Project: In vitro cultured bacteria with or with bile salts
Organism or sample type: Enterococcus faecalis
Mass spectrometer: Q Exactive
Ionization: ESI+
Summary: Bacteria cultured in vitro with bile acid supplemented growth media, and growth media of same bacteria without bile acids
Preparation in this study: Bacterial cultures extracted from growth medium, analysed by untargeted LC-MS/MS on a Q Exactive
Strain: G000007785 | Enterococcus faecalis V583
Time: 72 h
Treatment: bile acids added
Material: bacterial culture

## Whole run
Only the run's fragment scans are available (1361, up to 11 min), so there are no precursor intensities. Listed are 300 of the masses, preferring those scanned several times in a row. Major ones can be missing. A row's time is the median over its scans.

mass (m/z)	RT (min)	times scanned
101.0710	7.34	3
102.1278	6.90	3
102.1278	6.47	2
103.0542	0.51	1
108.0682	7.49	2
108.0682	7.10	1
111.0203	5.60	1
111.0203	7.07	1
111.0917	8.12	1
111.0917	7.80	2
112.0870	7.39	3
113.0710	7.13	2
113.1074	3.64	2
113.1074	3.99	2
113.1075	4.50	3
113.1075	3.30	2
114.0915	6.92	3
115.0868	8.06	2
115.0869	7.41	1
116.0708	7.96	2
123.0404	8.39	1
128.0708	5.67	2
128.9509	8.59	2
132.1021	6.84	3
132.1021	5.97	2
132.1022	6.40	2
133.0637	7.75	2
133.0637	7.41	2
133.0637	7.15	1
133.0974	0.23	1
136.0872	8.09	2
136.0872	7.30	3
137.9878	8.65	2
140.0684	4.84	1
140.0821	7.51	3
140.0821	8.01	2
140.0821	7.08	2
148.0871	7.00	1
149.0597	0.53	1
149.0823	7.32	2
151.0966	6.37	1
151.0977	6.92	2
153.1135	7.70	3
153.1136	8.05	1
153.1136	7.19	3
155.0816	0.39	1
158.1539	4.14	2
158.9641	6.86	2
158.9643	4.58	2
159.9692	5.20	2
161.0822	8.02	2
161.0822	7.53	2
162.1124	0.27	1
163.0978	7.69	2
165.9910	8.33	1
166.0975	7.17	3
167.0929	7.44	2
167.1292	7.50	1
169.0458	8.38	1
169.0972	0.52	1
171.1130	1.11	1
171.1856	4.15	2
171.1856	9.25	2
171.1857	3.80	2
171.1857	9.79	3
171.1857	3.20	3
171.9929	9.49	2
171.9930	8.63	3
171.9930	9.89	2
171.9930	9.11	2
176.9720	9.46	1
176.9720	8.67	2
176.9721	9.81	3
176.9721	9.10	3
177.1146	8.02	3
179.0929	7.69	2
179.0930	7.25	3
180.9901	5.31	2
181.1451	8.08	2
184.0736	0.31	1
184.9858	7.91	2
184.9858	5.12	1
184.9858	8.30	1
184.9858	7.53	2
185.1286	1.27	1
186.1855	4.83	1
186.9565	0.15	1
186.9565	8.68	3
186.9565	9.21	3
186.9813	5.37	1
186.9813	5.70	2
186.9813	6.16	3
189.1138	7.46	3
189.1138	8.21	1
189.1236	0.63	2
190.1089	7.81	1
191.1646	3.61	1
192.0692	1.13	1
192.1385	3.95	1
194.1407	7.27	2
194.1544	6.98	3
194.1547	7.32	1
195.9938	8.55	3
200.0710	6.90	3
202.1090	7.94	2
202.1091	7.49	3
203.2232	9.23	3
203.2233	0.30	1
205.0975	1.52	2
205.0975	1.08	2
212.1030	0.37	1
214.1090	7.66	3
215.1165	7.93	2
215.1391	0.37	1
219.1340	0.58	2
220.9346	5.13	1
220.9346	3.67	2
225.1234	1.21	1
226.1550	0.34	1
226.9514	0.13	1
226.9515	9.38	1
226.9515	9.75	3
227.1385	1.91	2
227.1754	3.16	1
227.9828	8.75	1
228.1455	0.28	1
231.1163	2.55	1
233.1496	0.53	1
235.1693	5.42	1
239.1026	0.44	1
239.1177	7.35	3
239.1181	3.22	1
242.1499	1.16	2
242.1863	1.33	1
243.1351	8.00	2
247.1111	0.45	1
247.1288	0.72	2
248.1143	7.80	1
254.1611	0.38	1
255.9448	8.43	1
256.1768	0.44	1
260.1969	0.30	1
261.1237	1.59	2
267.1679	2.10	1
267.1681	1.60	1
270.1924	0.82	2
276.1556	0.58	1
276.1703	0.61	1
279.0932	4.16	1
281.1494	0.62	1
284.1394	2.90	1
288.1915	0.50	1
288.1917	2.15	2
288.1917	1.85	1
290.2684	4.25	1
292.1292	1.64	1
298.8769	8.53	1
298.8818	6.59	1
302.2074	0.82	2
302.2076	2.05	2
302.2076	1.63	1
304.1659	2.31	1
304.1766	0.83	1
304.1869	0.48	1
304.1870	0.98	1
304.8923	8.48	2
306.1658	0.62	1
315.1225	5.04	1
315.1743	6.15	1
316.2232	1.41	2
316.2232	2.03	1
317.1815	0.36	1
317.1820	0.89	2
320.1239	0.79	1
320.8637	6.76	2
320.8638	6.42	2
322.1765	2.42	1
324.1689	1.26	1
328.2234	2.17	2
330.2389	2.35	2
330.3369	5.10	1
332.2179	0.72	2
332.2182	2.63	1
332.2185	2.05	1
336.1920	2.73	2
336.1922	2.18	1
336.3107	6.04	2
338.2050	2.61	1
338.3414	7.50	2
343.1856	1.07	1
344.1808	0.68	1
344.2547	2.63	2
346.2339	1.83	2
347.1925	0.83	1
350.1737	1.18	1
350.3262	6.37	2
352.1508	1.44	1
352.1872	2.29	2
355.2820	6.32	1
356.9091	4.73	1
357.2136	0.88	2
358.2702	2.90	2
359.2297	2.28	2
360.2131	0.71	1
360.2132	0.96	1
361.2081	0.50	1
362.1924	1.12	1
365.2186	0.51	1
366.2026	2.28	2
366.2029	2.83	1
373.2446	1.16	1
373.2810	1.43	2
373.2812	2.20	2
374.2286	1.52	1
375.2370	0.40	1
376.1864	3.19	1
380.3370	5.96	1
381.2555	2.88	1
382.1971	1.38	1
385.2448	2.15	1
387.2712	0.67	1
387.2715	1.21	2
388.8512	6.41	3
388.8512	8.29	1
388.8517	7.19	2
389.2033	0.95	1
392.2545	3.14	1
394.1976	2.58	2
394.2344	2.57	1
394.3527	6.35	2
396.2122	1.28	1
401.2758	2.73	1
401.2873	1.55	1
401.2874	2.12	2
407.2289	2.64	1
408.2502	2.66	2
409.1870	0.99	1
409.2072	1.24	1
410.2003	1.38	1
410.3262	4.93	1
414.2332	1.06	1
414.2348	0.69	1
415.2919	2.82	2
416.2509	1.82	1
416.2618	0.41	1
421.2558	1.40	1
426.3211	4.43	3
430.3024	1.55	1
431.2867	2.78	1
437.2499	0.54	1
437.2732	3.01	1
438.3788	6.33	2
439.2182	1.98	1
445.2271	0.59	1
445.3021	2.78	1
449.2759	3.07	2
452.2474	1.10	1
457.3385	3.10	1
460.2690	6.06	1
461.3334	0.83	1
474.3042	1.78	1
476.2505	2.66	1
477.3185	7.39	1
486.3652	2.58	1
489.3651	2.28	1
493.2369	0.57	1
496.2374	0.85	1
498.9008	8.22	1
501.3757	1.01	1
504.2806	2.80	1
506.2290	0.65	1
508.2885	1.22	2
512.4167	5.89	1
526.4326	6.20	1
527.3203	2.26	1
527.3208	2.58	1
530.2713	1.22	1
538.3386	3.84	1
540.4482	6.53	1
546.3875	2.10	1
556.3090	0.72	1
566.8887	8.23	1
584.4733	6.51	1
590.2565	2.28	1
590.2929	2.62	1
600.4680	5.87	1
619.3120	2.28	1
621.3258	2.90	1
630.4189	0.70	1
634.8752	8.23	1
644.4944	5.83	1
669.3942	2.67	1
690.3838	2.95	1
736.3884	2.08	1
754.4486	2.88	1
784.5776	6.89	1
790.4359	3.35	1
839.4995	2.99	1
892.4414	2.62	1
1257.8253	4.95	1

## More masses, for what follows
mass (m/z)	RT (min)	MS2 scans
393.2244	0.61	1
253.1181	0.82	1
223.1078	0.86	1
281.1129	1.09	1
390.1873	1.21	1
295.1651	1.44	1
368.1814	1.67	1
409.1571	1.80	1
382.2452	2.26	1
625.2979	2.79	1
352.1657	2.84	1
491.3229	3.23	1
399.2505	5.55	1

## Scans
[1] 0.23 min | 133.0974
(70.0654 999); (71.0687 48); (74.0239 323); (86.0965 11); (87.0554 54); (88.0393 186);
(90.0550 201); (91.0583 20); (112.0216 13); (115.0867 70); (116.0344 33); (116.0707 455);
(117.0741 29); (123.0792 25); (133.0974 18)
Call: [M+H]+ of C5H12N2O2, probably Ornithine, NCCCC(N)C(=O)O. Confidence 0.79.
Peak formulas, by exact mass:
70.0654 C4H8N+ loss of CH5NO2
74.0239 C2H4NO2+ loss of C3H9N
87.0554 C3H7N2O+ loss of C2H6O
88.0393 C3H6NO2+ loss of C2H7N
90.0550 C3H8NO2+ loss of C2H5N
115.0867 C5H11N2O+ loss of H2O
116.0707 C5H10NO2+ loss of NH3
133.0974 C5H13N2O2+ (precursor)
Ranked candidates for C5H12N2O2 [M+H]+:
79% Ornithine, NCCCC(N)C(=O)O
21% other

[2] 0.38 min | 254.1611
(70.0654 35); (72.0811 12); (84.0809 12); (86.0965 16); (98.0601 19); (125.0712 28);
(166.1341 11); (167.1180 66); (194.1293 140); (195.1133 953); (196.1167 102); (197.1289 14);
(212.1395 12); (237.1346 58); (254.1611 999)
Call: [M+H]+ of C11H19N5O2; a weak lead is Verpacamide A, NC(N)=NCCCC1NC(=O)C2CCCN2C1=O or something close to it. Confidence 0.60.
Peak formulas, by exact mass:
167.1180 C9H15N2O+ loss of C2H5N3O
194.1293 C10H16N3O+ loss of CH4N2O
195.1133 C10H15N2O2+ loss of CH5N3
237.1346 C11H17N4O2+ loss of NH3
254.1611 C11H20N5O2+ (precursor)

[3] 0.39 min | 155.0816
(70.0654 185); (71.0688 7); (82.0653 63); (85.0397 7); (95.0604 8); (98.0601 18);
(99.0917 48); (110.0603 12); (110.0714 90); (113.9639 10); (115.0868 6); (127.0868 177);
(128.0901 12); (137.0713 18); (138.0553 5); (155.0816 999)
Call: [M+H]+ of C7H10N2O2; probably Cyclo-prolylglycine, O=C1NCC(=O)N2CCCC12 or a near isomer. Confidence 0.86.
Peak formulas, by exact mass:
70.0654 C4H8N+ loss of C3H3NO2
82.0653 C5H8N+ loss of C2H3NO2
95.0604 C5H7N2+ loss of C2H4O2
98.0601 C5H8NO+ loss of C2H3NO
99.0917 C5H11N2+ loss of C2O2
110.0603 C6H8NO+ loss of CH3NO
127.0868 C6H11N2O+ loss of CO
137.0713 C7H9N2O+ loss of H2O
155.0816 C7H11N2O2+ (precursor)

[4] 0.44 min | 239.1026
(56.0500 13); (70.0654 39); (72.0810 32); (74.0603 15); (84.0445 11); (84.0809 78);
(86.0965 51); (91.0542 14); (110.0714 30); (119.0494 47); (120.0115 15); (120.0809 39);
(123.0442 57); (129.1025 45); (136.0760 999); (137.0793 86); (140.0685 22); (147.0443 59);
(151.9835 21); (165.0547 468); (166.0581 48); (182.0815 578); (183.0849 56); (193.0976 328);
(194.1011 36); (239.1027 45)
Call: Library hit: Gly-Tyr; C11H14N2O4; [M+H]+; NCC(=O)NC(Cc1ccc(O)cc1)C(=O)O.
Peak formulas, by exact mass:
70.0654 C4H8N+ loss of C7H7NO4
72.0810 C4H10N+ loss of C7H5NO4
84.0809 C5H10N+ loss of C6H5NO4
86.0965 C5H12N+ loss of C6H3NO4
91.0542 C7H7+ benzyl/tropylium
119.0494 C8H7O+ loss of C3H8N2O3
120.0809 C8H10N+ phenylalanine immonium
123.0442 C7H7O2+ loss of C4H8N2O2
136.0760 C8H10NO+ tyrosine immonium
147.0443 C9H7O2+ loss of C2H8N2O2
165.0547 C9H9O3+ (piece *C(Cc1ccc(O)cc1)C(=O)O)
182.0815 C9H12NO3+ (piece *NC(Cc1ccc(O)cc1)C(=O)O)
193.0976 C10H13N2O2+ loss of CH2O2
239.1027 C11H15N2O4+ (precursor)

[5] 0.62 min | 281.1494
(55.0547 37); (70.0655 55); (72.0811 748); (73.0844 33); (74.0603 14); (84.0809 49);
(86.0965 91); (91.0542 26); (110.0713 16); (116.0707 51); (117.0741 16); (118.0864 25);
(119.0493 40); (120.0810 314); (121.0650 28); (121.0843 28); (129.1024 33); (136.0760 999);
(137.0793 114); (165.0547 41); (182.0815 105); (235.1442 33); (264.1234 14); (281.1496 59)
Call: [M+H]+ of C14H20N2O4; a weak lead is Val-Tyr, CC(C)C(N)C(=O)NC(Cc1ccc(O)cc1)C(=O)O or something close to it. Confidence 0.68.
Peak formulas, by exact mass:
70.0655 C4H8N+
72.0811 C4H10N+
84.0809 C5H10N+ loss of C9H11NO4
86.0965 C5H12N+ loss of C9H9NO4
116.0707 C5H10NO2+ loss of C9H11NO2
119.0493 C8H7O+ loss of C6H14N2O3
120.0810 C8H10N+ loss of C6H11NO4
136.0760 C8H10NO+ loss of C6H11NO3
165.0547 C9H9O3+ loss of C5H12N2O
182.0815 C9H12NO3+ loss of C5H9NO
281.1496 C14H21N2O4+ (precursor)
Ranked candidates for C14H20N2O4 [M+H]+:
22% Val-Tyr, CC(C)C(N)C(=O)NC(Cc1ccc(O)cc1)C(=O)O
5% Tyrosyl-Valine, CC(C)C(NC(=O)C(N)Cc1ccc(O)cc1)C(=O)O
73% other

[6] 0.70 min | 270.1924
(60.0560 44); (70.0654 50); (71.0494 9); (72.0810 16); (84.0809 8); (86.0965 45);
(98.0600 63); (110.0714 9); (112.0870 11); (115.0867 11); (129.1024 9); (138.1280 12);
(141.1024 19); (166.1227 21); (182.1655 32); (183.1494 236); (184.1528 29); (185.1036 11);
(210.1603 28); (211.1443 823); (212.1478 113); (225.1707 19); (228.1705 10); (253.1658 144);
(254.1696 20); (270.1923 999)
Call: [M+H]+ of C12H23N5O2; a weak lead is cyclo(L-Leu-Arg), CC(C)CC1NC(=O)C(CCCNC(=N)N)NC1=O or something close to it. Confidence 0.51.
Peak formulas, by exact mass:
70.0654 C4H8N+
86.0965 C5H12N+ loss of C7H12N4O2
98.0600 C5H8NO+ loss of C7H16N4O
183.1494 C10H19N2O+ loss of C2H5N3O
211.1443 C11H19N2O2+ loss of CH5N3
253.1658 C12H21N4O2+ loss of NH3
270.1923 C12H24N5O2+ (precursor)
Ranked candidates for C12H23N5O2 [M+H]+:
36% cyclo(L-Leu-Arg), CC(C)CC1NC(=O)C(CCCNC(=N)N)NC1=O
8% CCC(C)C1NC(=O)C(CCCNC(=N)N)NC1=O (in silico)
56% other

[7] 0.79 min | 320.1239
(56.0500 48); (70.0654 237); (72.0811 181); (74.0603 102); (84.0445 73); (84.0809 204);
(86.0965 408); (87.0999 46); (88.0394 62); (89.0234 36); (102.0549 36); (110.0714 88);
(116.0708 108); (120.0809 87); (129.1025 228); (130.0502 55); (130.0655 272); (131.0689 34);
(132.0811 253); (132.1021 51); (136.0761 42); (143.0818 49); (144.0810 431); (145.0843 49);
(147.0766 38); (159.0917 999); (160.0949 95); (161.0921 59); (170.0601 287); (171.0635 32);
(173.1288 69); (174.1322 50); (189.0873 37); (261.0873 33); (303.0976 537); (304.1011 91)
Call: [M+H]+ of C15H17N3O5; probably Tryptophyl-Aspartate, NC(Cc1c[nH]c2ccccc12)C(=O)NC(CC(=O)O)C(=O)O or a near isomer. Confidence 0.72. Likely class: Carboxylic acids and derivatives.
Peak formulas, by exact mass:
56.0500 C3H6N+
70.0654 C4H8N+
72.0811 C4H10N+
74.0603 C3H8NO+
84.0445 C4H6NO+
84.0809 C5H10N+
86.0965 C5H12N+
88.0394 C3H6NO2+
110.0714 C5H8N3+
116.0708 C5H10NO2+
120.0809 C8H10N+
129.1025 C6H13N2O+ loss of C9H5NO4
130.0502 C5H8NO3+ loss of C10H10N2O2
130.0655 C9H8N+ loss of C6H10N2O5
132.0811 C9H10N+ loss of C6H8N2O5
136.0761 C8H10NO+ loss of C7H8N2O4
143.0818 C6H11N2O2+ loss of C9H7NO3
144.0810 C10H10N+ loss of C5H8N2O5
159.0917 C10H11N2+ loss of C5H7NO5
161.0921 C6H13N2O3+ loss of C9H5NO2
170.0601 C11H8NO+ loss of C4H10N2O4
303.0976 C15H15N2O5+ loss of NH3

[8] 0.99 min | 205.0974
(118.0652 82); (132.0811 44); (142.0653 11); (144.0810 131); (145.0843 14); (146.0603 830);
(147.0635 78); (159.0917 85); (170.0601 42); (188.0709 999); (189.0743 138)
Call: Level 2: Tryptophan | C11H12N2O2 | [M+H]+ | C(=O)(O)C(N)Cc1c[nH]c2ccccc12 The spectrum does not separate it from O=C(O)CNCc1c[nH]c2ccccc12.
Peak formulas, by exact mass:
118.0652 C8H8N+ loss of C3H5NO2
132.0811 C9H10N+ loss of C2H3NO2
142.0653 C10H8N+ loss of CH5NO2
144.0810 C10H10N+ loss of CH3NO2
146.0603 C9H8NO+ loss of C2H5NO
159.0917 C10H11N2+ loss of CH2O2
170.0601 C11H8NO+ loss of H2O + NH3
188.0709 C11H10NO2+ loss of NH3

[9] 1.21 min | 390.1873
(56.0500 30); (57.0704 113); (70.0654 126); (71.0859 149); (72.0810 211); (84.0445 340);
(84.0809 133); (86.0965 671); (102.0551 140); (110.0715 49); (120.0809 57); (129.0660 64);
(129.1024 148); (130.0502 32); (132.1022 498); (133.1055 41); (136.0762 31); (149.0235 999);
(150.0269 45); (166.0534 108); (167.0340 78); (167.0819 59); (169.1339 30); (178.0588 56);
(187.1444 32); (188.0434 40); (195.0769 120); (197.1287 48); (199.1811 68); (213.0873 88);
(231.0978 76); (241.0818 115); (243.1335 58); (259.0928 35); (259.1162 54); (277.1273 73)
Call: [M+H]+ of C16H27N3O8; a weak lead is Glu-Glu-Ile, CCC(C)C(NC(=O)C(CCC(=O)O)NC(=O)C(N)CCC(=O)O)C(=O)O or something close to it. Confidence 0.50.
Peak formulas, by exact mass:
57.0704 C4H9+
70.0654 C4H8N+
71.0859 C5H11+
72.0810 C4H10N+
84.0445 C4H6NO+
84.0809 C5H10N+
86.0965 C5H12N+
102.0551 C4H8NO2+
110.0715 C5H8N3+
120.0809 C8H10N+
129.0660 C5H9N2O2+
129.1024 C6H13N2O+
132.1022 C6H14NO2+
149.0235 C8H5O3+
166.0534 C11H6N2+•
167.0340 C8H7O4+
167.0819 C8H11N2O2+
195.0769 C9H11N2O3+ loss of C7H17NO5
197.1287 C10H17N2O2+ loss of C6H11NO6
199.1811 C11H23N2O+ loss of C5H5NO7
213.0873 C9H13N2O4+ loss of C7H15NO4
231.0978 C9H15N2O5+ loss of C7H13NO3
241.0818 C10H13N2O5+ loss of C6H15NO3
243.1335 C11H19N2O4+ loss of C5H9NO4

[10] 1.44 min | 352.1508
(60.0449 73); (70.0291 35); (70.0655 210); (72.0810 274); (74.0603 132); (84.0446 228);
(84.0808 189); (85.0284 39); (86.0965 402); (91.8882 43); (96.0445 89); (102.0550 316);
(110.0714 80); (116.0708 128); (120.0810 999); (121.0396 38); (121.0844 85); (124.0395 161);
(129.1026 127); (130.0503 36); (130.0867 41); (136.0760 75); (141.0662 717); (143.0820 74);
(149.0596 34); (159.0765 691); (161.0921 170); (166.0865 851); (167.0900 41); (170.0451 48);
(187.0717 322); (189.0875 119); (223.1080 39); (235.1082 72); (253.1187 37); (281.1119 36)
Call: [M+H]+ of C16H21N3O6; a weak lead is Gly-Glu-Phe, NCC(=O)NC(CCC(=O)O)C(=O)NC(Cc1ccccc1)C(=O)O or something close to it. Confidence 0.65. Likely class: Carboxylic acids and derivatives.
Peak formulas, by exact mass:
60.0449 C2H6NO+
70.0655 C4H8N+
72.0810 C4H10N+
74.0603 C3H8NO+
84.0446 C4H6NO+
84.0808 C5H10N+
86.0965 C5H12N+
96.0445 C5H6NO+
102.0550 C4H8NO2+
110.0714 C5H8N3+
116.0708 C5H10NO2+
120.0810 C8H10N+
124.0395 C6H6NO2+
129.1026 C6H13N2O+
130.0867 C6H12NO2+
136.0760 C8H10NO+
141.0662 C6H9N2O2+
143.0820 C6H11N2O2+
159.0765 C6H11N2O3+ loss of C10H11NO3
161.0921 C6H13N2O3+ loss of C10H9NO3
166.0865 C9H12NO2+ loss of C7H10N2O4
170.0451 C7H8NO4+ loss of C9H14N2O2
187.0717 C7H11N2O4+ loss of C9H11NO2
189.0875 C7H13N2O4+ loss of C9H9NO2
235.1082 C12H15N2O3+ loss of C4H7NO3

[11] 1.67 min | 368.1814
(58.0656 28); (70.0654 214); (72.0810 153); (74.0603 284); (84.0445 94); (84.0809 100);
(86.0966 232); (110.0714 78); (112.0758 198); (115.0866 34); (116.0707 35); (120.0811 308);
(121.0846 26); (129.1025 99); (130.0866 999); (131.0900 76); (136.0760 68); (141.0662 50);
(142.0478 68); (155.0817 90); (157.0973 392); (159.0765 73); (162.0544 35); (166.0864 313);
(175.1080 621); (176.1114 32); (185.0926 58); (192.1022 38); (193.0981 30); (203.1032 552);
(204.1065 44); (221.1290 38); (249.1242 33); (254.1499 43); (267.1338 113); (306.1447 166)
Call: [M+H]+ of C17H25N3O6; a weak lead is Thr-Thr-Phe, CC(O)C(N)C(=O)NC(C(=O)NC(Cc1ccccc1)C(=O)O)C(C)O or something close to it. Confidence 0.68. Likely class: Polypeptides.
Peak formulas, by exact mass:
70.0654 C4H8N+
72.0810 C4H10N+
74.0603 C3H8NO+
84.0445 C4H6NO+
84.0809 C5H10N+
86.0966 C5H12N+
110.0714 C5H8N3+
112.0758 C6H10NO+
120.0811 C8H10N+
129.1025 C6H13N2O+
130.0866 C6H12NO2+
136.0760 C8H10NO+
141.0662 C6H9N2O2+
155.0817 C7H11N2O2+
157.0973 C7H13N2O2+
159.0765 C6H11N2O3+
166.0864 C9H12NO2+
175.1080 C7H15N2O3+ loss of C10H11NO3
185.0926 C8H13N2O3+ loss of C9H13NO3
203.1032 C8H15N2O4+ loss of C9H11NO2
254.1499 C12H20N3O3+ loss of C5H6O3
267.1338 C13H19N2O4+ loss of C4H7NO2
306.1447 C15H20N3O4+ loss of C2H6O2

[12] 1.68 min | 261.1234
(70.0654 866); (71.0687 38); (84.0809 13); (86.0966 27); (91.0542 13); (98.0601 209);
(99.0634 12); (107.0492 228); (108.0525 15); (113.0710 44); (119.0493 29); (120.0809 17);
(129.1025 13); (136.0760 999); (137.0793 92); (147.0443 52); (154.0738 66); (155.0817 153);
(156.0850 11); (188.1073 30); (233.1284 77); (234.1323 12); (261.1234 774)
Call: Neutral formula C14H16N2O3 ([M+H]+); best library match cyclo(tyrosyl-prolyl), SMILES O=C1NC(Cc2ccc(O)cc2)C(=O)N2CCCC12.
Peak formulas, by exact mass:
70.0654 C4H8N+ pyrrolinium (proline/pyrrolidine immonium)
98.0601 C5H8NO+ loss of C9H9NO2
107.0492 C7H7O+ hydroxybenzyl
113.0710 C5H9N2O+ loss of C9H8O2
119.0493 C8H7O+ loss of C6H10N2O2
136.0760 C8H10NO+ tyrosine immonium
147.0443 C9H7O2+ loss of C5H10N2O
155.0817 C7H11N2O2+ (piece *C1NC(=O)C2CCCN2C1=O)
188.1073 C12H14NO+ loss of C2H3NO2
233.1284 C13H17N2O2+ loss of CO
261.1234 C14H17N2O3+ (precursor)

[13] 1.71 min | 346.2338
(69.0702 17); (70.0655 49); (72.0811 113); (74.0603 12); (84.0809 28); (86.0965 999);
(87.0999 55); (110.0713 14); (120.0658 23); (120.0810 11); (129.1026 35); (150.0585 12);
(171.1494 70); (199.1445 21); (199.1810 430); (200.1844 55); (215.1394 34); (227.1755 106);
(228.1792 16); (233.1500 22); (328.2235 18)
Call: [M+H]+ of C16H31N3O5; a weak lead is Leu-Leu-Thr, CC(C)CC(N)C(=O)NC(CC(C)C)C(=O)NC(C(=O)O)C(C)O or something close to it. Confidence 0.51.
Peak formulas, by exact mass:
70.0655 C4H8N+
72.0811 C4H10N+
86.0965 C5H12N+
171.1494 C9H19N2O+ loss of C7H13NO4
199.1810 C11H23N2O+ loss of C5H9NO4
227.1755 C12H23N2O2+ loss of C4H9NO3

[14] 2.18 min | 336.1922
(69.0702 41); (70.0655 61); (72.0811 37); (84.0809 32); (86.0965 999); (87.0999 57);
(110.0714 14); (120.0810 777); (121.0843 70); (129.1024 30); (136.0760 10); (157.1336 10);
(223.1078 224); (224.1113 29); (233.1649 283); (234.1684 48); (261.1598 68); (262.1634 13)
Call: [M+H]+ of C17H25N3O4; a weak lead is Leu-Phe-Gly, CC(C)CC(N)C(=O)NC(Cc1ccccc1)C(=O)NCC(=O)O or something close to it. Confidence 0.52.
Peak formulas, by exact mass:
69.0702 C5H9+
70.0655 C4H8N+
86.0965 C5H12N+
120.0810 C8H10N+
223.1078 C11H15N2O3+ loss of C6H11NO
233.1649 C14H21N2O+ loss of C3H5NO3
261.1598 C15H21N2O2+ loss of C2H5NO2
Ranked candidates for C17H25N3O4 [M+H]+:
38% Leu-Phe-Gly, CC(C)CC(N)C(=O)NC(Cc1ccccc1)C(=O)NCC(=O)O
7% Ile-Phe-Gly, CCC(C)C(N)C(=O)NC(Cc1ccccc1)C(=O)NCC(=O)O
55% other

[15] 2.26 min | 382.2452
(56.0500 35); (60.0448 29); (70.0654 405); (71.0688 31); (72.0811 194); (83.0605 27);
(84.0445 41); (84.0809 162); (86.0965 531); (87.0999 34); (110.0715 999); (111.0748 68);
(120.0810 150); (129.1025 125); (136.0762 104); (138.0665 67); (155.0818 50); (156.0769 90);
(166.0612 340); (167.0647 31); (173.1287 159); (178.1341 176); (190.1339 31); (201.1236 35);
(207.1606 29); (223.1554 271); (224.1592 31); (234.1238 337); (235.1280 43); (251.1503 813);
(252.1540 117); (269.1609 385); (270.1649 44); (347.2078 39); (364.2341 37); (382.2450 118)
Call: [M+H]+ of C18H31N5O4; a weak lead is CCC(C)C(NC(=O)C(Cc1cnc[nH]1)NC(=O)C(N)CC(C)C)C(=O)O or something close to it. Confidence 0.52. Likely class: Polypeptides.
Peak formulas, by exact mass:
70.0654 C4H8N+
72.0811 C4H10N+
84.0445 C4H6NO+
84.0809 C5H10N+
86.0965 C5H12N+
110.0715 C5H8N3+
120.0810 C8H10N+
129.1025 C6H13N2O+
136.0762 C8H10NO+
138.0665 C6H8N3O+
155.0818 C7H11N2O2+
156.0769 C6H10N3O2+
166.0612 C7H8N3O2+
173.1287 C8H17N2O2+
178.1341 C10H16N3+
223.1554 C11H19N4O+ loss of C7H13NO3
234.1238 C12H16N3O2+ loss of C6H16N2O2
251.1503 C12H19N4O2+ loss of C6H13NO2
269.1609 C12H21N4O3+ loss of C6H11NO
382.2450 C18H32N5O4+ (precursor)

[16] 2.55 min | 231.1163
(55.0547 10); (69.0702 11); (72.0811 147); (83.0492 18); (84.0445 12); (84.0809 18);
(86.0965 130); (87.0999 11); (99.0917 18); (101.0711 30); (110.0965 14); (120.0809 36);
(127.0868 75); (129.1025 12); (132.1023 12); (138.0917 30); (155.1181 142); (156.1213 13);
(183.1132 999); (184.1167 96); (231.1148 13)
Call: [M+H]+ of C10H18N2O2S; probably 3-(2-methylsulfanylethyl)-6-propan-2-ylpiperazine-2,5-dione, CSCCC1NC(=O)C(C(C)C)NC1=O or a near isomer. Confidence 0.71.
Peak formulas, by exact mass:
72.0811 C4H10N+ loss of C6H9NO2S
86.0965 C5H12N+ loss of C5H7NO2S
127.0868 C6H11N2O+ loss of C4H8OS
155.1181 C8H15N2O+ loss of C2H4OS
183.1132 C9H15N2O2+ loss of CH4S
231.1148 C10H19N2O2S+ (precursor)

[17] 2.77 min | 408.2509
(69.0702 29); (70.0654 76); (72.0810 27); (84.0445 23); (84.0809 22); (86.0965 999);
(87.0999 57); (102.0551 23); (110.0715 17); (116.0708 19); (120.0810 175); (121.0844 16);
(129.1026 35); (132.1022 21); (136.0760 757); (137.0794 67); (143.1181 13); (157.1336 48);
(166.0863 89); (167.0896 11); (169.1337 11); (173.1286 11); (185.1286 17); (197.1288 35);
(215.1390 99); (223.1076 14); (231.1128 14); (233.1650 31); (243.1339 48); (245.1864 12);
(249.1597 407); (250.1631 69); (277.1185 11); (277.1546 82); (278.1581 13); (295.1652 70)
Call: [M+H]+ of C21H33N3O5; a weak lead is Tyr-Leu-Ile, CCC(C)C(NC(=O)C(CC(C)C)NC(=O)C(N)Cc1ccc(O)cc1)C(=O)O or something close to it. Confidence 0.52.
Peak formulas, by exact mass:
70.0654 C4H8N+
86.0965 C5H12N+
120.0810 C8H10N+
136.0760 C8H10NO+
157.1336 C8H17N2O+
166.0863 C9H12NO2+
215.1390 C10H19N2O3+ loss of C11H15NO2
243.1339 C11H19N2O4+ loss of C10H15NO
249.1597 C14H21N2O2+ loss of C7H13NO3
277.1546 C15H21N2O3+ loss of C6H13NO2
295.1652 C15H23N2O4+ loss of C6H11NO

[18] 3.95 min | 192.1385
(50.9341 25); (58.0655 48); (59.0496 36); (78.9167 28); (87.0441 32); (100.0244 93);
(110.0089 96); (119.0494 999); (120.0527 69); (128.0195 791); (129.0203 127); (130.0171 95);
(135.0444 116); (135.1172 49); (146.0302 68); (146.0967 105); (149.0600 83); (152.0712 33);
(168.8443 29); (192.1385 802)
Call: [M+H]+ of C12H17NO, probably DEET, CCN(CC)C(=O)c1cccc(C)c1. Confidence 0.88.
Peak formulas, by exact mass:
58.0655 C3H8N+ loss of C9H10O
119.0494 C8H7O+ (piece *C(=O)c1cccc(C)c1)
135.1172 C10H15+ loss of C2H3NO
146.0967 C10H12N+ loss of C2H6O
192.1385 C12H18NO+ (precursor)
Ranked candidates for C12H17NO [M+H]+:
88% DEET, CCN(CC)C(=O)c1cccc(C)c1
4% N,N-diethyl-4-methylbenzamide, CCN(CC)C(=O)c1ccc(C)cc1
8% other

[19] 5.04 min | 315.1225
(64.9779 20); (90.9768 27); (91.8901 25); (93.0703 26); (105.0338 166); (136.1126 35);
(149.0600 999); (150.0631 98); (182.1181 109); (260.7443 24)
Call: [M+H]+ of C18H18O5, probably Diethylene glycol dibenzoate, O=C(OCCOCCOC(=O)c1ccccc1)c1ccccc1. Confidence 0.83.
Peak formulas, by exact mass:
105.0338 C7H5O+ benzoyl
149.0600 C9H9O2+ (piece *CCOC(=O)c1ccccc1)
Ranked candidates for C18H18O5 [M+H]+:
83% Diethylene glycol dibenzoate, O=C(OCCOCCOC(=O)c1ccccc1)c1ccccc1
17% other

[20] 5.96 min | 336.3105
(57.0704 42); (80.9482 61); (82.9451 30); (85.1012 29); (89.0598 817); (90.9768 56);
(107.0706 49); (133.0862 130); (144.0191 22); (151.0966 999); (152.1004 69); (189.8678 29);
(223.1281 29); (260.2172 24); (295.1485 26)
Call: [M+NH4]+ of C18H38O4; probably Triethylene Glycol Monododecyl Ether, CCCCCCCCCCCCOCCOCCOCCO or a near isomer. Confidence 0.78.
Peak formulas, by exact mass:
57.0704 C4H9+
107.0706 C4H11O3+
151.0966 C6H15O4+ loss of C12H27N

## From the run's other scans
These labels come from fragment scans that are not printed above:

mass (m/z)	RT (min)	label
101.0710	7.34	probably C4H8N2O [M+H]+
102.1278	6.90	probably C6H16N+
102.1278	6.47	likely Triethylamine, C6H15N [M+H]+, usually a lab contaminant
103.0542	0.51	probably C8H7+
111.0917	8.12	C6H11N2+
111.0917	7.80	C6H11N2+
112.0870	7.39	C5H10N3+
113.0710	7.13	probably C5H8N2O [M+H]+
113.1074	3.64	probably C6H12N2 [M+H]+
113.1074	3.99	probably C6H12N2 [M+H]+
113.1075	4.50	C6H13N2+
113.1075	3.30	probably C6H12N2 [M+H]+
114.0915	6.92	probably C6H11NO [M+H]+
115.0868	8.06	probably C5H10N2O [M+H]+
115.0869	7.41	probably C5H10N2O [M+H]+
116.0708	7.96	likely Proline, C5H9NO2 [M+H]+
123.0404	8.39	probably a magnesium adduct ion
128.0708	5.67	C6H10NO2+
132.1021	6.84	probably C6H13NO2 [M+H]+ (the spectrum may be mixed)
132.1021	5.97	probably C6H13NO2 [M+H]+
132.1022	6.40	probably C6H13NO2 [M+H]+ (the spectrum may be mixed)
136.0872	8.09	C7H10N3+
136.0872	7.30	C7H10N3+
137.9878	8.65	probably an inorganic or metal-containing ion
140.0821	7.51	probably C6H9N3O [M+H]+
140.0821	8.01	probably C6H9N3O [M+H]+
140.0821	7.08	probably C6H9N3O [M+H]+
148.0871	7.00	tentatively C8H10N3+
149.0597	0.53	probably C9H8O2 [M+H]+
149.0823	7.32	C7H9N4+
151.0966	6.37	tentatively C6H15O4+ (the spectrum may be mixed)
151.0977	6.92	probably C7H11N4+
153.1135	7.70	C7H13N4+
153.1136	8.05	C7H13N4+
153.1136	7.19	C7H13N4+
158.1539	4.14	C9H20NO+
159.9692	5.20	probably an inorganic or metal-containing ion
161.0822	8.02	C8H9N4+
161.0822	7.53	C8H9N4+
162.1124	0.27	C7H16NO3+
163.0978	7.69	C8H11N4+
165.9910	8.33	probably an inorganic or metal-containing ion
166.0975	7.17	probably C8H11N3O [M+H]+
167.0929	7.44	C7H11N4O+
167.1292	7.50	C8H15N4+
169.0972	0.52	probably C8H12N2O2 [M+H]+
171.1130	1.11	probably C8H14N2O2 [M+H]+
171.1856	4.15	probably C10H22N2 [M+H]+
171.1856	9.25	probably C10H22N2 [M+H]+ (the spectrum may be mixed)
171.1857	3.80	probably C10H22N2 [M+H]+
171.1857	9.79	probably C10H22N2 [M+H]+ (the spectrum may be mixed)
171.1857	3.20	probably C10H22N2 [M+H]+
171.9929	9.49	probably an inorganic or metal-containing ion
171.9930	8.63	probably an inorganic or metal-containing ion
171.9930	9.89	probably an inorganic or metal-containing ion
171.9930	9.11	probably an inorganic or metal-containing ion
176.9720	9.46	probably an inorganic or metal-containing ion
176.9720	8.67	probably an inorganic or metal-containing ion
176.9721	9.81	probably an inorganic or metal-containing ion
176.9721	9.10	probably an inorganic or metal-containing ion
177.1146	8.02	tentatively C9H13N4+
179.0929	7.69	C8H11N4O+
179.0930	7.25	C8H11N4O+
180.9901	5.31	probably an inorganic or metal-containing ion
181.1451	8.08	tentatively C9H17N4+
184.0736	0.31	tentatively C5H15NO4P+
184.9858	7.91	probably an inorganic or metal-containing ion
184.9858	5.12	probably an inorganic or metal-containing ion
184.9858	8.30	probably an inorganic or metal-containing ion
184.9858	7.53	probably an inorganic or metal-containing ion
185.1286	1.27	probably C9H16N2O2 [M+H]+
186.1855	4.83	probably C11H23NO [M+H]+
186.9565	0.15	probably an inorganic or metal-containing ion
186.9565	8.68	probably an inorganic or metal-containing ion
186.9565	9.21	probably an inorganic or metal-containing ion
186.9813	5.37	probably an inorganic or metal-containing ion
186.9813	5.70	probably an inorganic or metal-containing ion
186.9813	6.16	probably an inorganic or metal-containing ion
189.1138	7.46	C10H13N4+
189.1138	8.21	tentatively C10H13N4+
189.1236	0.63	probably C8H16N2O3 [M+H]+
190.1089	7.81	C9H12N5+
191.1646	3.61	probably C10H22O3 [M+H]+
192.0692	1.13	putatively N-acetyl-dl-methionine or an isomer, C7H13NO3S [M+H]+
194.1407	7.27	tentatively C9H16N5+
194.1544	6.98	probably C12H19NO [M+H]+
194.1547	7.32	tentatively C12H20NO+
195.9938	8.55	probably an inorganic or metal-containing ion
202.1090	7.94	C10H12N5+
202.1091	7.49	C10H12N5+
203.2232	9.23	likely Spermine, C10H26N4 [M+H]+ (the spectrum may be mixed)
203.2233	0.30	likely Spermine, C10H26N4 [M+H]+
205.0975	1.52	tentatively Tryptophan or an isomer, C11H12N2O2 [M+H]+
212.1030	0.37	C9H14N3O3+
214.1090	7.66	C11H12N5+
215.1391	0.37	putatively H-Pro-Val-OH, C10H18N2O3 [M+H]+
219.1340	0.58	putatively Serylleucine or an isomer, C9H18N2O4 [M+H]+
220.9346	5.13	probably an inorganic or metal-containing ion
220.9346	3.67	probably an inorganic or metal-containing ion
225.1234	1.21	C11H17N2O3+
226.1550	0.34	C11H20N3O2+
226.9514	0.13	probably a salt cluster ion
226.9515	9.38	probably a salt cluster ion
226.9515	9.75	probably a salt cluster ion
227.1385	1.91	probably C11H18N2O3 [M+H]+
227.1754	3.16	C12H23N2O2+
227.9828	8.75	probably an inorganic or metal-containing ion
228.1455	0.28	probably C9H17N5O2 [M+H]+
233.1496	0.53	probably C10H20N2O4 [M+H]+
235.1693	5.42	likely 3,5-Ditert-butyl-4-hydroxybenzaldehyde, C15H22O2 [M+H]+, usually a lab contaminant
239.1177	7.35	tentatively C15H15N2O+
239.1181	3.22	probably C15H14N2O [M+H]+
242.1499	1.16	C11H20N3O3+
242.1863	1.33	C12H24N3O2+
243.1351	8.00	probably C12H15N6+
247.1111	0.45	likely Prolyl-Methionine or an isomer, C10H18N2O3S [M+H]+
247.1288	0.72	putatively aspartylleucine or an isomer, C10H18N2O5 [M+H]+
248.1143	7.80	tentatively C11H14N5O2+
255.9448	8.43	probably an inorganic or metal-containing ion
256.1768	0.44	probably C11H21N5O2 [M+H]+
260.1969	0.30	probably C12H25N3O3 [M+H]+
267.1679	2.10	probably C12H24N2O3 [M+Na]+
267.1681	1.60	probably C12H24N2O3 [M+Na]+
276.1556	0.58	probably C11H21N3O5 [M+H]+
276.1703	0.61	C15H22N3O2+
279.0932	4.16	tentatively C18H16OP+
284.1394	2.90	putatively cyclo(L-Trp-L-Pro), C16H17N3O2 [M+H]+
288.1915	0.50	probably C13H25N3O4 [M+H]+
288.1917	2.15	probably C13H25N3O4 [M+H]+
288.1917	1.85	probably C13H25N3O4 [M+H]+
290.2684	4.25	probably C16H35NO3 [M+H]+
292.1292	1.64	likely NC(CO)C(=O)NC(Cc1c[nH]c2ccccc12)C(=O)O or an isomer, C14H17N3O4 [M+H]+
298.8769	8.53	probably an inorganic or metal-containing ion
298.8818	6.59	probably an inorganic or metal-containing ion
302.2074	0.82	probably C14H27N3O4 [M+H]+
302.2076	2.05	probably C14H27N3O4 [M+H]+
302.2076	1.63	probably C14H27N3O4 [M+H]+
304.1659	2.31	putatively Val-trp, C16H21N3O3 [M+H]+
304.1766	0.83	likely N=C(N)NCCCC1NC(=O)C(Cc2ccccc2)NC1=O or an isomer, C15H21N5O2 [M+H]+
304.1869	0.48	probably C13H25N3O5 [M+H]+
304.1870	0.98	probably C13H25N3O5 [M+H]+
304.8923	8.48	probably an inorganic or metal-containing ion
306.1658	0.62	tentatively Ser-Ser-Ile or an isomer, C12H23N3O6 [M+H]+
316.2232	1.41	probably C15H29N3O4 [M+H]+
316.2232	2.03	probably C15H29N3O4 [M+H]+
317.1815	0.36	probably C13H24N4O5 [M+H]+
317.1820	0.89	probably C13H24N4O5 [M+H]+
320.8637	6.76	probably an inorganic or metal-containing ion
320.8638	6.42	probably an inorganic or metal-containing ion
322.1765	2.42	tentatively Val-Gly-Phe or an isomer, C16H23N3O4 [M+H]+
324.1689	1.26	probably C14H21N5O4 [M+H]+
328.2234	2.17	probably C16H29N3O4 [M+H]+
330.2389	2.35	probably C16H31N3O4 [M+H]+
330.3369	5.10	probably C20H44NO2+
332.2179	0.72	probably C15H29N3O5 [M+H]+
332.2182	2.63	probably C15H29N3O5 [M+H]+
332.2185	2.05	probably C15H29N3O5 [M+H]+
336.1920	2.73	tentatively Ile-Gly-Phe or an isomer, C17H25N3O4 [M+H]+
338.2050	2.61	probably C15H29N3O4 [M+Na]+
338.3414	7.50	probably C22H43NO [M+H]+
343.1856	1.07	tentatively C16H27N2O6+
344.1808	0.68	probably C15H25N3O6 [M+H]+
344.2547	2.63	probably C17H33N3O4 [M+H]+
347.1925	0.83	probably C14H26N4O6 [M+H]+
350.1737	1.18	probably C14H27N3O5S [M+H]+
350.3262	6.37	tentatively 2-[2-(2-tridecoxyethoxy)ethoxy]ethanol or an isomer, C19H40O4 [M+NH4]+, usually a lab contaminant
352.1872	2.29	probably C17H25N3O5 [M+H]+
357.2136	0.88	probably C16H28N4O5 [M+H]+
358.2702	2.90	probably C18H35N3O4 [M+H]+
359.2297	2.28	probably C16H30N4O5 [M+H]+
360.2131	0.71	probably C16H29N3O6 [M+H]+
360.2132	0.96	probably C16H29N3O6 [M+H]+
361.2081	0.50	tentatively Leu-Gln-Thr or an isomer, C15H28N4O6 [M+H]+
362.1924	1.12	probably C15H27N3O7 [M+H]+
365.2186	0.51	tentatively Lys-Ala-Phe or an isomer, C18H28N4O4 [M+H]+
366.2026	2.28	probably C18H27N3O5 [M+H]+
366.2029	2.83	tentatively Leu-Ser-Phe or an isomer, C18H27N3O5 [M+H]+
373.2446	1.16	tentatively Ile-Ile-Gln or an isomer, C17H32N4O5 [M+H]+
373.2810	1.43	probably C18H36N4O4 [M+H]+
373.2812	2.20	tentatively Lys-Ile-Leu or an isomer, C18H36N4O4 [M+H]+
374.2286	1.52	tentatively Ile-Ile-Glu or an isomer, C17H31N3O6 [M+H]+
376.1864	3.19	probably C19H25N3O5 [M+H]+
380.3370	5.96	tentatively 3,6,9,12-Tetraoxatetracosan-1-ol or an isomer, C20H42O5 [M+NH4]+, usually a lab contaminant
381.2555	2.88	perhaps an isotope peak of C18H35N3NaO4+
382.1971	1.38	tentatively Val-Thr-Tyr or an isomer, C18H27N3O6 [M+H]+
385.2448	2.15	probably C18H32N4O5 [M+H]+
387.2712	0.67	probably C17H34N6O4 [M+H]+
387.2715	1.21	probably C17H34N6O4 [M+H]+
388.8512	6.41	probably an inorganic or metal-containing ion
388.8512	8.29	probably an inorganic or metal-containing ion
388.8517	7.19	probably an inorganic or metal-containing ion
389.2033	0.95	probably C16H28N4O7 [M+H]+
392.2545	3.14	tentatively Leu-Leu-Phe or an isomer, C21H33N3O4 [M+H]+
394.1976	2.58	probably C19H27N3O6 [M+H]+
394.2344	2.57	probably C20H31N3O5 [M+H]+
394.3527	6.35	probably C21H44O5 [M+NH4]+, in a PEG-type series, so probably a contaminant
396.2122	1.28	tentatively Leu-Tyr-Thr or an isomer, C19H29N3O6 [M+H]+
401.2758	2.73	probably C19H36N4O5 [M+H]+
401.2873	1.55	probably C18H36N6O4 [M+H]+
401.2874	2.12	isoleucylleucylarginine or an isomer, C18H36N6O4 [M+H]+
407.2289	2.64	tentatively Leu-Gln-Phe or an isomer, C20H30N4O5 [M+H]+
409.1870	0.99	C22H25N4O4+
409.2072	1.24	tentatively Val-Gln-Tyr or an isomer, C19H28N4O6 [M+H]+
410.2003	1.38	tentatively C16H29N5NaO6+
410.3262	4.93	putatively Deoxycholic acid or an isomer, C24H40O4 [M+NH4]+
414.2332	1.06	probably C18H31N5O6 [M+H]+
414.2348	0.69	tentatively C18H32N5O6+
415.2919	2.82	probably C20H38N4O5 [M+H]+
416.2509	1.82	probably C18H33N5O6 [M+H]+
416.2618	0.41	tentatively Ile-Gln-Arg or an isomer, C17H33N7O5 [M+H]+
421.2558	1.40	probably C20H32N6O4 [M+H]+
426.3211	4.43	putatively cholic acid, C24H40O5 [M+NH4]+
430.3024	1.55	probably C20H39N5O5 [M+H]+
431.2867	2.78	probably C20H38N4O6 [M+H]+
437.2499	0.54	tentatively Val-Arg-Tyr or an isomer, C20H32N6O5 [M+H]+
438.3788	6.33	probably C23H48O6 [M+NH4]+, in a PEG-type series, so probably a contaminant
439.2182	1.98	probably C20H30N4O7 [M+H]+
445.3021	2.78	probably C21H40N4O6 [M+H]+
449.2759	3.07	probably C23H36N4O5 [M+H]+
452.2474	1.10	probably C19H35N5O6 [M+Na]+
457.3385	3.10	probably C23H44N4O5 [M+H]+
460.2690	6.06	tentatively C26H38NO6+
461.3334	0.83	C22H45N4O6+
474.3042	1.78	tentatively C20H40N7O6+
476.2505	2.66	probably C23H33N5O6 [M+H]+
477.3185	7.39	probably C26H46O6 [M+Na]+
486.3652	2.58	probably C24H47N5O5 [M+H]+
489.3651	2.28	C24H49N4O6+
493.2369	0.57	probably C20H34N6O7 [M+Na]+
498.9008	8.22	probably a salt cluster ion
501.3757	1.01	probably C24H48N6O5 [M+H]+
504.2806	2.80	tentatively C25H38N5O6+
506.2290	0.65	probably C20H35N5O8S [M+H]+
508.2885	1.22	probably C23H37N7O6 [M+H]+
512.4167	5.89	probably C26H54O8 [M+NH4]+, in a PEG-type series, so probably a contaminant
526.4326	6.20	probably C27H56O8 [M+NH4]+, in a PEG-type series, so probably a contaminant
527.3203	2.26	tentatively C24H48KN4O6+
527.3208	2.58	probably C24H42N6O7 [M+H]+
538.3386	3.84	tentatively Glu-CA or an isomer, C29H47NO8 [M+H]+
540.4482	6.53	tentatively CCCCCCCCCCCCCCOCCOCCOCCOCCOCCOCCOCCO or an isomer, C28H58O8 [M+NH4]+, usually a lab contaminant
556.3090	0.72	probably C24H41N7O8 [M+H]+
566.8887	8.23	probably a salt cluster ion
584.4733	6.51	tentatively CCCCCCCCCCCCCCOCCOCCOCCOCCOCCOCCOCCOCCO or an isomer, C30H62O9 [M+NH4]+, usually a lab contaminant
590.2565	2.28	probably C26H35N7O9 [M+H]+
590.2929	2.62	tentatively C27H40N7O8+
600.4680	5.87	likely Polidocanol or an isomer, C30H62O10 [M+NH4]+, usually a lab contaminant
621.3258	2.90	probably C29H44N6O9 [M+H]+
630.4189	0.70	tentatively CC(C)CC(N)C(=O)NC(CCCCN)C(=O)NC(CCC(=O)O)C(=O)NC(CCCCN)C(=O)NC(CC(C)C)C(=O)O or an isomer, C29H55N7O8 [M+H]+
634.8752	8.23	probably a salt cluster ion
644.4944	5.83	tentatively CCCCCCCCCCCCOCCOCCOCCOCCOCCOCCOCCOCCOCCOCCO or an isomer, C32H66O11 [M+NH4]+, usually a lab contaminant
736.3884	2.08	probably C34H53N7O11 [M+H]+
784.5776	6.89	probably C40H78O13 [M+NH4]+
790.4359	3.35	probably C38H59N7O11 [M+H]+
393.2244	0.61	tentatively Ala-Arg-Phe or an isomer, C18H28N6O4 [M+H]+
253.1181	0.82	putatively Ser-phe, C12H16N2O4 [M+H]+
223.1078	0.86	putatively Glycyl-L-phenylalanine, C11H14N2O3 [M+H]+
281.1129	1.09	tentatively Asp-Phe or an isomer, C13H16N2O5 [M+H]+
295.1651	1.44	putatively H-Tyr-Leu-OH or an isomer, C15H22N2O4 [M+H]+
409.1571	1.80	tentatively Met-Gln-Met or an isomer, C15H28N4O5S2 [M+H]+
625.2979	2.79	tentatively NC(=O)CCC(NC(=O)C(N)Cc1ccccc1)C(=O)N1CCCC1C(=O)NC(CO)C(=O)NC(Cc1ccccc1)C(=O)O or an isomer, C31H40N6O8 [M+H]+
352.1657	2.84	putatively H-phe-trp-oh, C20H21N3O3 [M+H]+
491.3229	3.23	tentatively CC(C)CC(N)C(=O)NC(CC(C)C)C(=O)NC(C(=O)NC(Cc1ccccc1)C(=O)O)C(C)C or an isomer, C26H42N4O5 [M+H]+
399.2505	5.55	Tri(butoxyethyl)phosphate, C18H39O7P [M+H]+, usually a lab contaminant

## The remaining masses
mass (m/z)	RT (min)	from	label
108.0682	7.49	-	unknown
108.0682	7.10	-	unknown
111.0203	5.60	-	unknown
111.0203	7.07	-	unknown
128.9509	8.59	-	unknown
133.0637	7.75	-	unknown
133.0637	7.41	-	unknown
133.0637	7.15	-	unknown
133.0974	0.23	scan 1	likely Ornithine, C5H12N2O2 [M+H]+
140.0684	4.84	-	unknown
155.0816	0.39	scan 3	likely Cyclo-prolylglycine or an isomer, C7H10N2O2 [M+H]+
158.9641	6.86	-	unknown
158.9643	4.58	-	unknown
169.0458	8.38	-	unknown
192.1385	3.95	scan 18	likely DEET, C12H17NO [M+H]+
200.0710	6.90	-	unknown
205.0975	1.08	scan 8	putatively Tryptophan or an isomer, C11H12N2O2 [M+H]+
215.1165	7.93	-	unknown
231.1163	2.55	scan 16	likely 3-(2-methylsulfanylethyl)-6-propan-2-ylpiperazine-2,5-dione or an isomer, C10H18N2O2S [M+H]+
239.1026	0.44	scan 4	putatively Gly-Tyr, C11H14N2O4 [M+H]+
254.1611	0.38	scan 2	tentatively Verpacamide A or an isomer, C11H19N5O2 [M+H]+
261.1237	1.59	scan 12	putatively cyclo(tyrosyl-prolyl), C14H16N2O3 [M+H]+
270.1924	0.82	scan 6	tentatively cyclo(L-Leu-Arg) or an isomer, C12H23N5O2 [M+H]+
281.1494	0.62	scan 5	tentatively Val-Tyr or an isomer, C14H20N2O4 [M+H]+
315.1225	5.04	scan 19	likely Diethylene glycol dibenzoate, C18H18O5 [M+H]+, usually a lab contaminant
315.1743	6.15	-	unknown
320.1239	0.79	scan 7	likely Tryptophyl-Aspartate or an isomer, C15H17N3O5 [M+H]+
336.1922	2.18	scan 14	tentatively Leu-Phe-Gly or an isomer, C17H25N3O4 [M+H]+
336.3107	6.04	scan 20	likely Triethylene Glycol Monododecyl Ether or an isomer, C18H38O4 [M+NH4]+, usually a lab contaminant
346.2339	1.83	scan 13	tentatively Leu-Leu-Thr or an isomer, C16H31N3O5 [M+H]+
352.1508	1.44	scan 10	tentatively Gly-Glu-Phe or an isomer, C16H21N3O6 [M+H]+
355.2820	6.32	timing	probably [M+Na]+ of the molecule that gives 350.3262 (tentatively 2-[2-(2-tridecoxyethoxy)ethoxy]ethanol or an isomer), usually a lab contaminant
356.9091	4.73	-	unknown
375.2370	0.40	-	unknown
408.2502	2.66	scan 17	tentatively Tyr-Leu-Ile or an isomer, C21H33N3O5 [M+H]+
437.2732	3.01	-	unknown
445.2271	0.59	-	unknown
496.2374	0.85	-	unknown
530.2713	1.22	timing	probably [M+Na]+ of the molecule that gives 508.2885 (C23H37N7O6)
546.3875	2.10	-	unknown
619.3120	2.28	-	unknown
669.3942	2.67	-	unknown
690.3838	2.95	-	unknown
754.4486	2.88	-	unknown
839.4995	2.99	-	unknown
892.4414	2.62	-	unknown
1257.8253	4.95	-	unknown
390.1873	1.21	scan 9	tentatively Glu-Glu-Ile or an isomer, C16H27N3O8 [M+H]+
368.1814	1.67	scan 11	tentatively Thr-Thr-Phe or an isomer, C17H25N3O6 [M+H]+
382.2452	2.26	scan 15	tentatively CCC(C)C(NC(=O)C(Cc1cnc[nH]1)NC(=O)C(N)CC(C)C)C(=O)O or an isomer, C18H31N5O4 [M+H]+

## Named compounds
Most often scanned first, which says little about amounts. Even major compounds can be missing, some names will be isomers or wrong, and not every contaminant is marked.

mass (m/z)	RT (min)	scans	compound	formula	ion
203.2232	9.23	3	likely Spermine (the spectrum may be mixed)	C10H26N4	[M+H]+
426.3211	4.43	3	putatively cholic acid	C24H40O5	[M+NH4]+
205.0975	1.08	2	putatively Tryptophan or an isomer	C11H12N2O2	[M+H]+
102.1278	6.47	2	likely Triethylamine, usually a lab contaminant	C6H15N	[M+H]+
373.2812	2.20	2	tentatively Lys-Ile-Leu or an isomer	C18H36N4O4	[M+H]+
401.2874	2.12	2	isoleucylleucylarginine or an isomer	C18H36N6O4	[M+H]+
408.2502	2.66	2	tentatively Tyr-Leu-Ile or an isomer	C21H33N3O5	[M+H]+
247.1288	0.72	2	putatively aspartylleucine or an isomer	C10H18N2O5	[M+H]+
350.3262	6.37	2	tentatively 2-[2-(2-tridecoxyethoxy)ethoxy]ethanol or an isomer, usually a lab contaminant	C19H40O4	[M+NH4]+
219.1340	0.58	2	putatively Serylleucine or an isomer	C9H18N2O4	[M+H]+
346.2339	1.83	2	tentatively Leu-Leu-Thr or an isomer	C16H31N3O5	[M+H]+
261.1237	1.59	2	putatively cyclo(tyrosyl-prolyl)	C14H16N2O3	[M+H]+
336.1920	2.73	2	tentatively Ile-Gly-Phe or an isomer	C17H25N3O4	[M+H]+
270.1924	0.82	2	tentatively cyclo(L-Leu-Arg) or an isomer	C12H23N5O2	[M+H]+
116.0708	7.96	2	likely Proline	C5H9NO2	[M+H]+
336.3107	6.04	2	likely Triethylene Glycol Monododecyl Ether or an isomer, usually a lab contaminant	C18H38O4	[M+NH4]+
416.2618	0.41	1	tentatively Ile-Gln-Arg or an isomer	C17H33N7O5	[M+H]+
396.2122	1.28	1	tentatively Leu-Tyr-Thr or an isomer	C19H29N3O6	[M+H]+
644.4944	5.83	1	tentatively CCCCCCCCCCCCOCCOCCOCCOCCOCCOCCOCCOCCOCCOCCO or an isomer, usually a lab contaminant	C32H66O11	[M+NH4]+
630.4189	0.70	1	tentatively CC(C)CC(N)C(=O)NC(CCCCN)C(=O)NC(CCC(=O)O)C(=O)NC(CCCCN)C(=O)NC(CC(C)C)C(=O)O or an isomer	C29H55N7O8	[M+H]+
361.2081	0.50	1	tentatively Leu-Gln-Thr or an isomer	C15H28N4O6	[M+H]+
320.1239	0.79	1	likely Tryptophyl-Aspartate or an isomer	C15H17N3O5	[M+H]+
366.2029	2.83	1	tentatively Leu-Ser-Phe or an isomer	C18H27N3O5	[M+H]+
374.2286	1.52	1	tentatively Ile-Ile-Glu or an isomer	C17H31N3O6	[M+H]+
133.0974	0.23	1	likely Ornithine	C5H12N2O2	[M+H]+
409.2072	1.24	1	tentatively Val-Gln-Tyr or an isomer	C19H28N4O6	[M+H]+
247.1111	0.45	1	likely Prolyl-Methionine or an isomer	C10H18N2O3S	[M+H]+
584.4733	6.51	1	tentatively CCCCCCCCCCCCCCOCCOCCOCCOCCOCCOCCOCCOCCO or an isomer, usually a lab contaminant	C30H62O9	[M+NH4]+
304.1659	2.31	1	putatively Val-trp	C16H21N3O3	[M+H]+
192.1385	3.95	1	likely DEET	C12H17NO	[M+H]+
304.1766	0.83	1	likely N=C(N)NCCCC1NC(=O)C(Cc2ccccc2)NC1=O or an isomer	C15H21N5O2	[M+H]+
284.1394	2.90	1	putatively cyclo(L-Trp-L-Pro)	C16H17N3O2	[M+H]+
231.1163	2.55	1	likely 3-(2-methylsulfanylethyl)-6-propan-2-ylpiperazine-2,5-dione or an isomer	C10H18N2O2S	[M+H]+
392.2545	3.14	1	tentatively Leu-Leu-Phe or an isomer	C21H33N3O4	[M+H]+
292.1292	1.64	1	likely NC(CO)C(=O)NC(Cc1c[nH]c2ccccc12)C(=O)O or an isomer	C14H17N3O4	[M+H]+
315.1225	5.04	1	likely Diethylene glycol dibenzoate, usually a lab contaminant	C18H18O5	[M+H]+
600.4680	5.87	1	likely Polidocanol or an isomer, usually a lab contaminant	C30H62O10	[M+NH4]+
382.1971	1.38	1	tentatively Val-Thr-Tyr or an isomer	C18H27N3O6	[M+H]+
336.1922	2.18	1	tentatively Leu-Phe-Gly or an isomer	C17H25N3O4	[M+H]+
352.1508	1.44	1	tentatively Gly-Glu-Phe or an isomer	C16H21N3O6	[M+H]+
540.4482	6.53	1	tentatively CCCCCCCCCCCCCCOCCOCCOCCOCCOCCOCCOCCO or an isomer, usually a lab contaminant	C28H58O8	[M+NH4]+
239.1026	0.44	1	putatively Gly-Tyr	C11H14N2O4	[M+H]+
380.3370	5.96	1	tentatively 3,6,9,12-Tetraoxatetracosan-1-ol or an isomer, usually a lab contaminant	C20H42O5	[M+NH4]+
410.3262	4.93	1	putatively Deoxycholic acid or an isomer	C24H40O4	[M+NH4]+
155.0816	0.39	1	likely Cyclo-prolylglycine or an isomer	C7H10N2O2	[M+H]+
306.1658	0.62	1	tentatively Ser-Ser-Ile or an isomer	C12H23N3O6	[M+H]+
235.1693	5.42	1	likely 3,5-Ditert-butyl-4-hydroxybenzaldehyde, usually a lab contaminant	C15H22O2	[M+H]+
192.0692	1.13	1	putatively N-acetyl-dl-methionine or an isomer	C7H13NO3S	[M+H]+
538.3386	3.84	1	tentatively Glu-CA or an isomer	C29H47NO8	[M+H]+
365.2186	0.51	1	tentatively Lys-Ala-Phe or an isomer	C18H28N4O4	[M+H]+
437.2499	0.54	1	tentatively Val-Arg-Tyr or an isomer	C20H32N6O5	[M+H]+
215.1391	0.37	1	putatively H-Pro-Val-OH	C10H18N2O3	[M+H]+
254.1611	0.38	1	tentatively Verpacamide A or an isomer	C11H19N5O2	[M+H]+
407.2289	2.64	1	tentatively Leu-Gln-Phe or an isomer	C20H30N4O5	[M+H]+
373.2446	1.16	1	tentatively Ile-Ile-Gln or an isomer	C17H32N4O5	[M+H]+
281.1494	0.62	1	tentatively Val-Tyr or an isomer	C14H20N2O4	[M+H]+
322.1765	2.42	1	tentatively Val-Gly-Phe or an isomer	C16H23N3O4	[M+H]+
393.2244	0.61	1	tentatively Ala-Arg-Phe or an isomer	C18H28N6O4	[M+H]+
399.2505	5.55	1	Tri(butoxyethyl)phosphate, usually a lab contaminant	C18H39O7P	[M+H]+
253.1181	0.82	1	putatively Ser-phe	C12H16N2O4	[M+H]+
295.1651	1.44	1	putatively H-Tyr-Leu-OH or an isomer	C15H22N2O4	[M+H]+
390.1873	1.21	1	tentatively Glu-Glu-Ile or an isomer	C16H27N3O8	[M+H]+
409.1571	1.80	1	tentatively Met-Gln-Met or an isomer	C15H28N4O5S2	[M+H]+
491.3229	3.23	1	tentatively CC(C)CC(N)C(=O)NC(CC(C)C)C(=O)NC(C(=O)NC(Cc1ccccc1)C(=O)O)C(C)C or an isomer	C26H42N4O5	[M+H]+
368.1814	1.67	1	tentatively Thr-Thr-Phe or an isomer	C17H25N3O6	[M+H]+
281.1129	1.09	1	tentatively Asp-Phe or an isomer	C13H16N2O5	[M+H]+
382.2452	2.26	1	tentatively CCC(C)C(NC(=O)C(Cc1cnc[nH]1)NC(=O)C(N)CC(C)C)C(=O)O or an isomer	C18H31N5O4	[M+H]+
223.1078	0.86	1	putatively Glycyl-L-phenylalanine	C11H14N2O3	[M+H]+
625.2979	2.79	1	tentatively NC(=O)CCC(NC(=O)C(N)Cc1ccccc1)C(=O)N1CCCC1C(=O)NC(CO)C(=O)NC(Cc1ccccc1)C(=O)O or an isomer	C31H40N6O8	[M+H]+
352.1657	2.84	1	putatively H-phe-trp-oh	C20H21N3O3	[M+H]+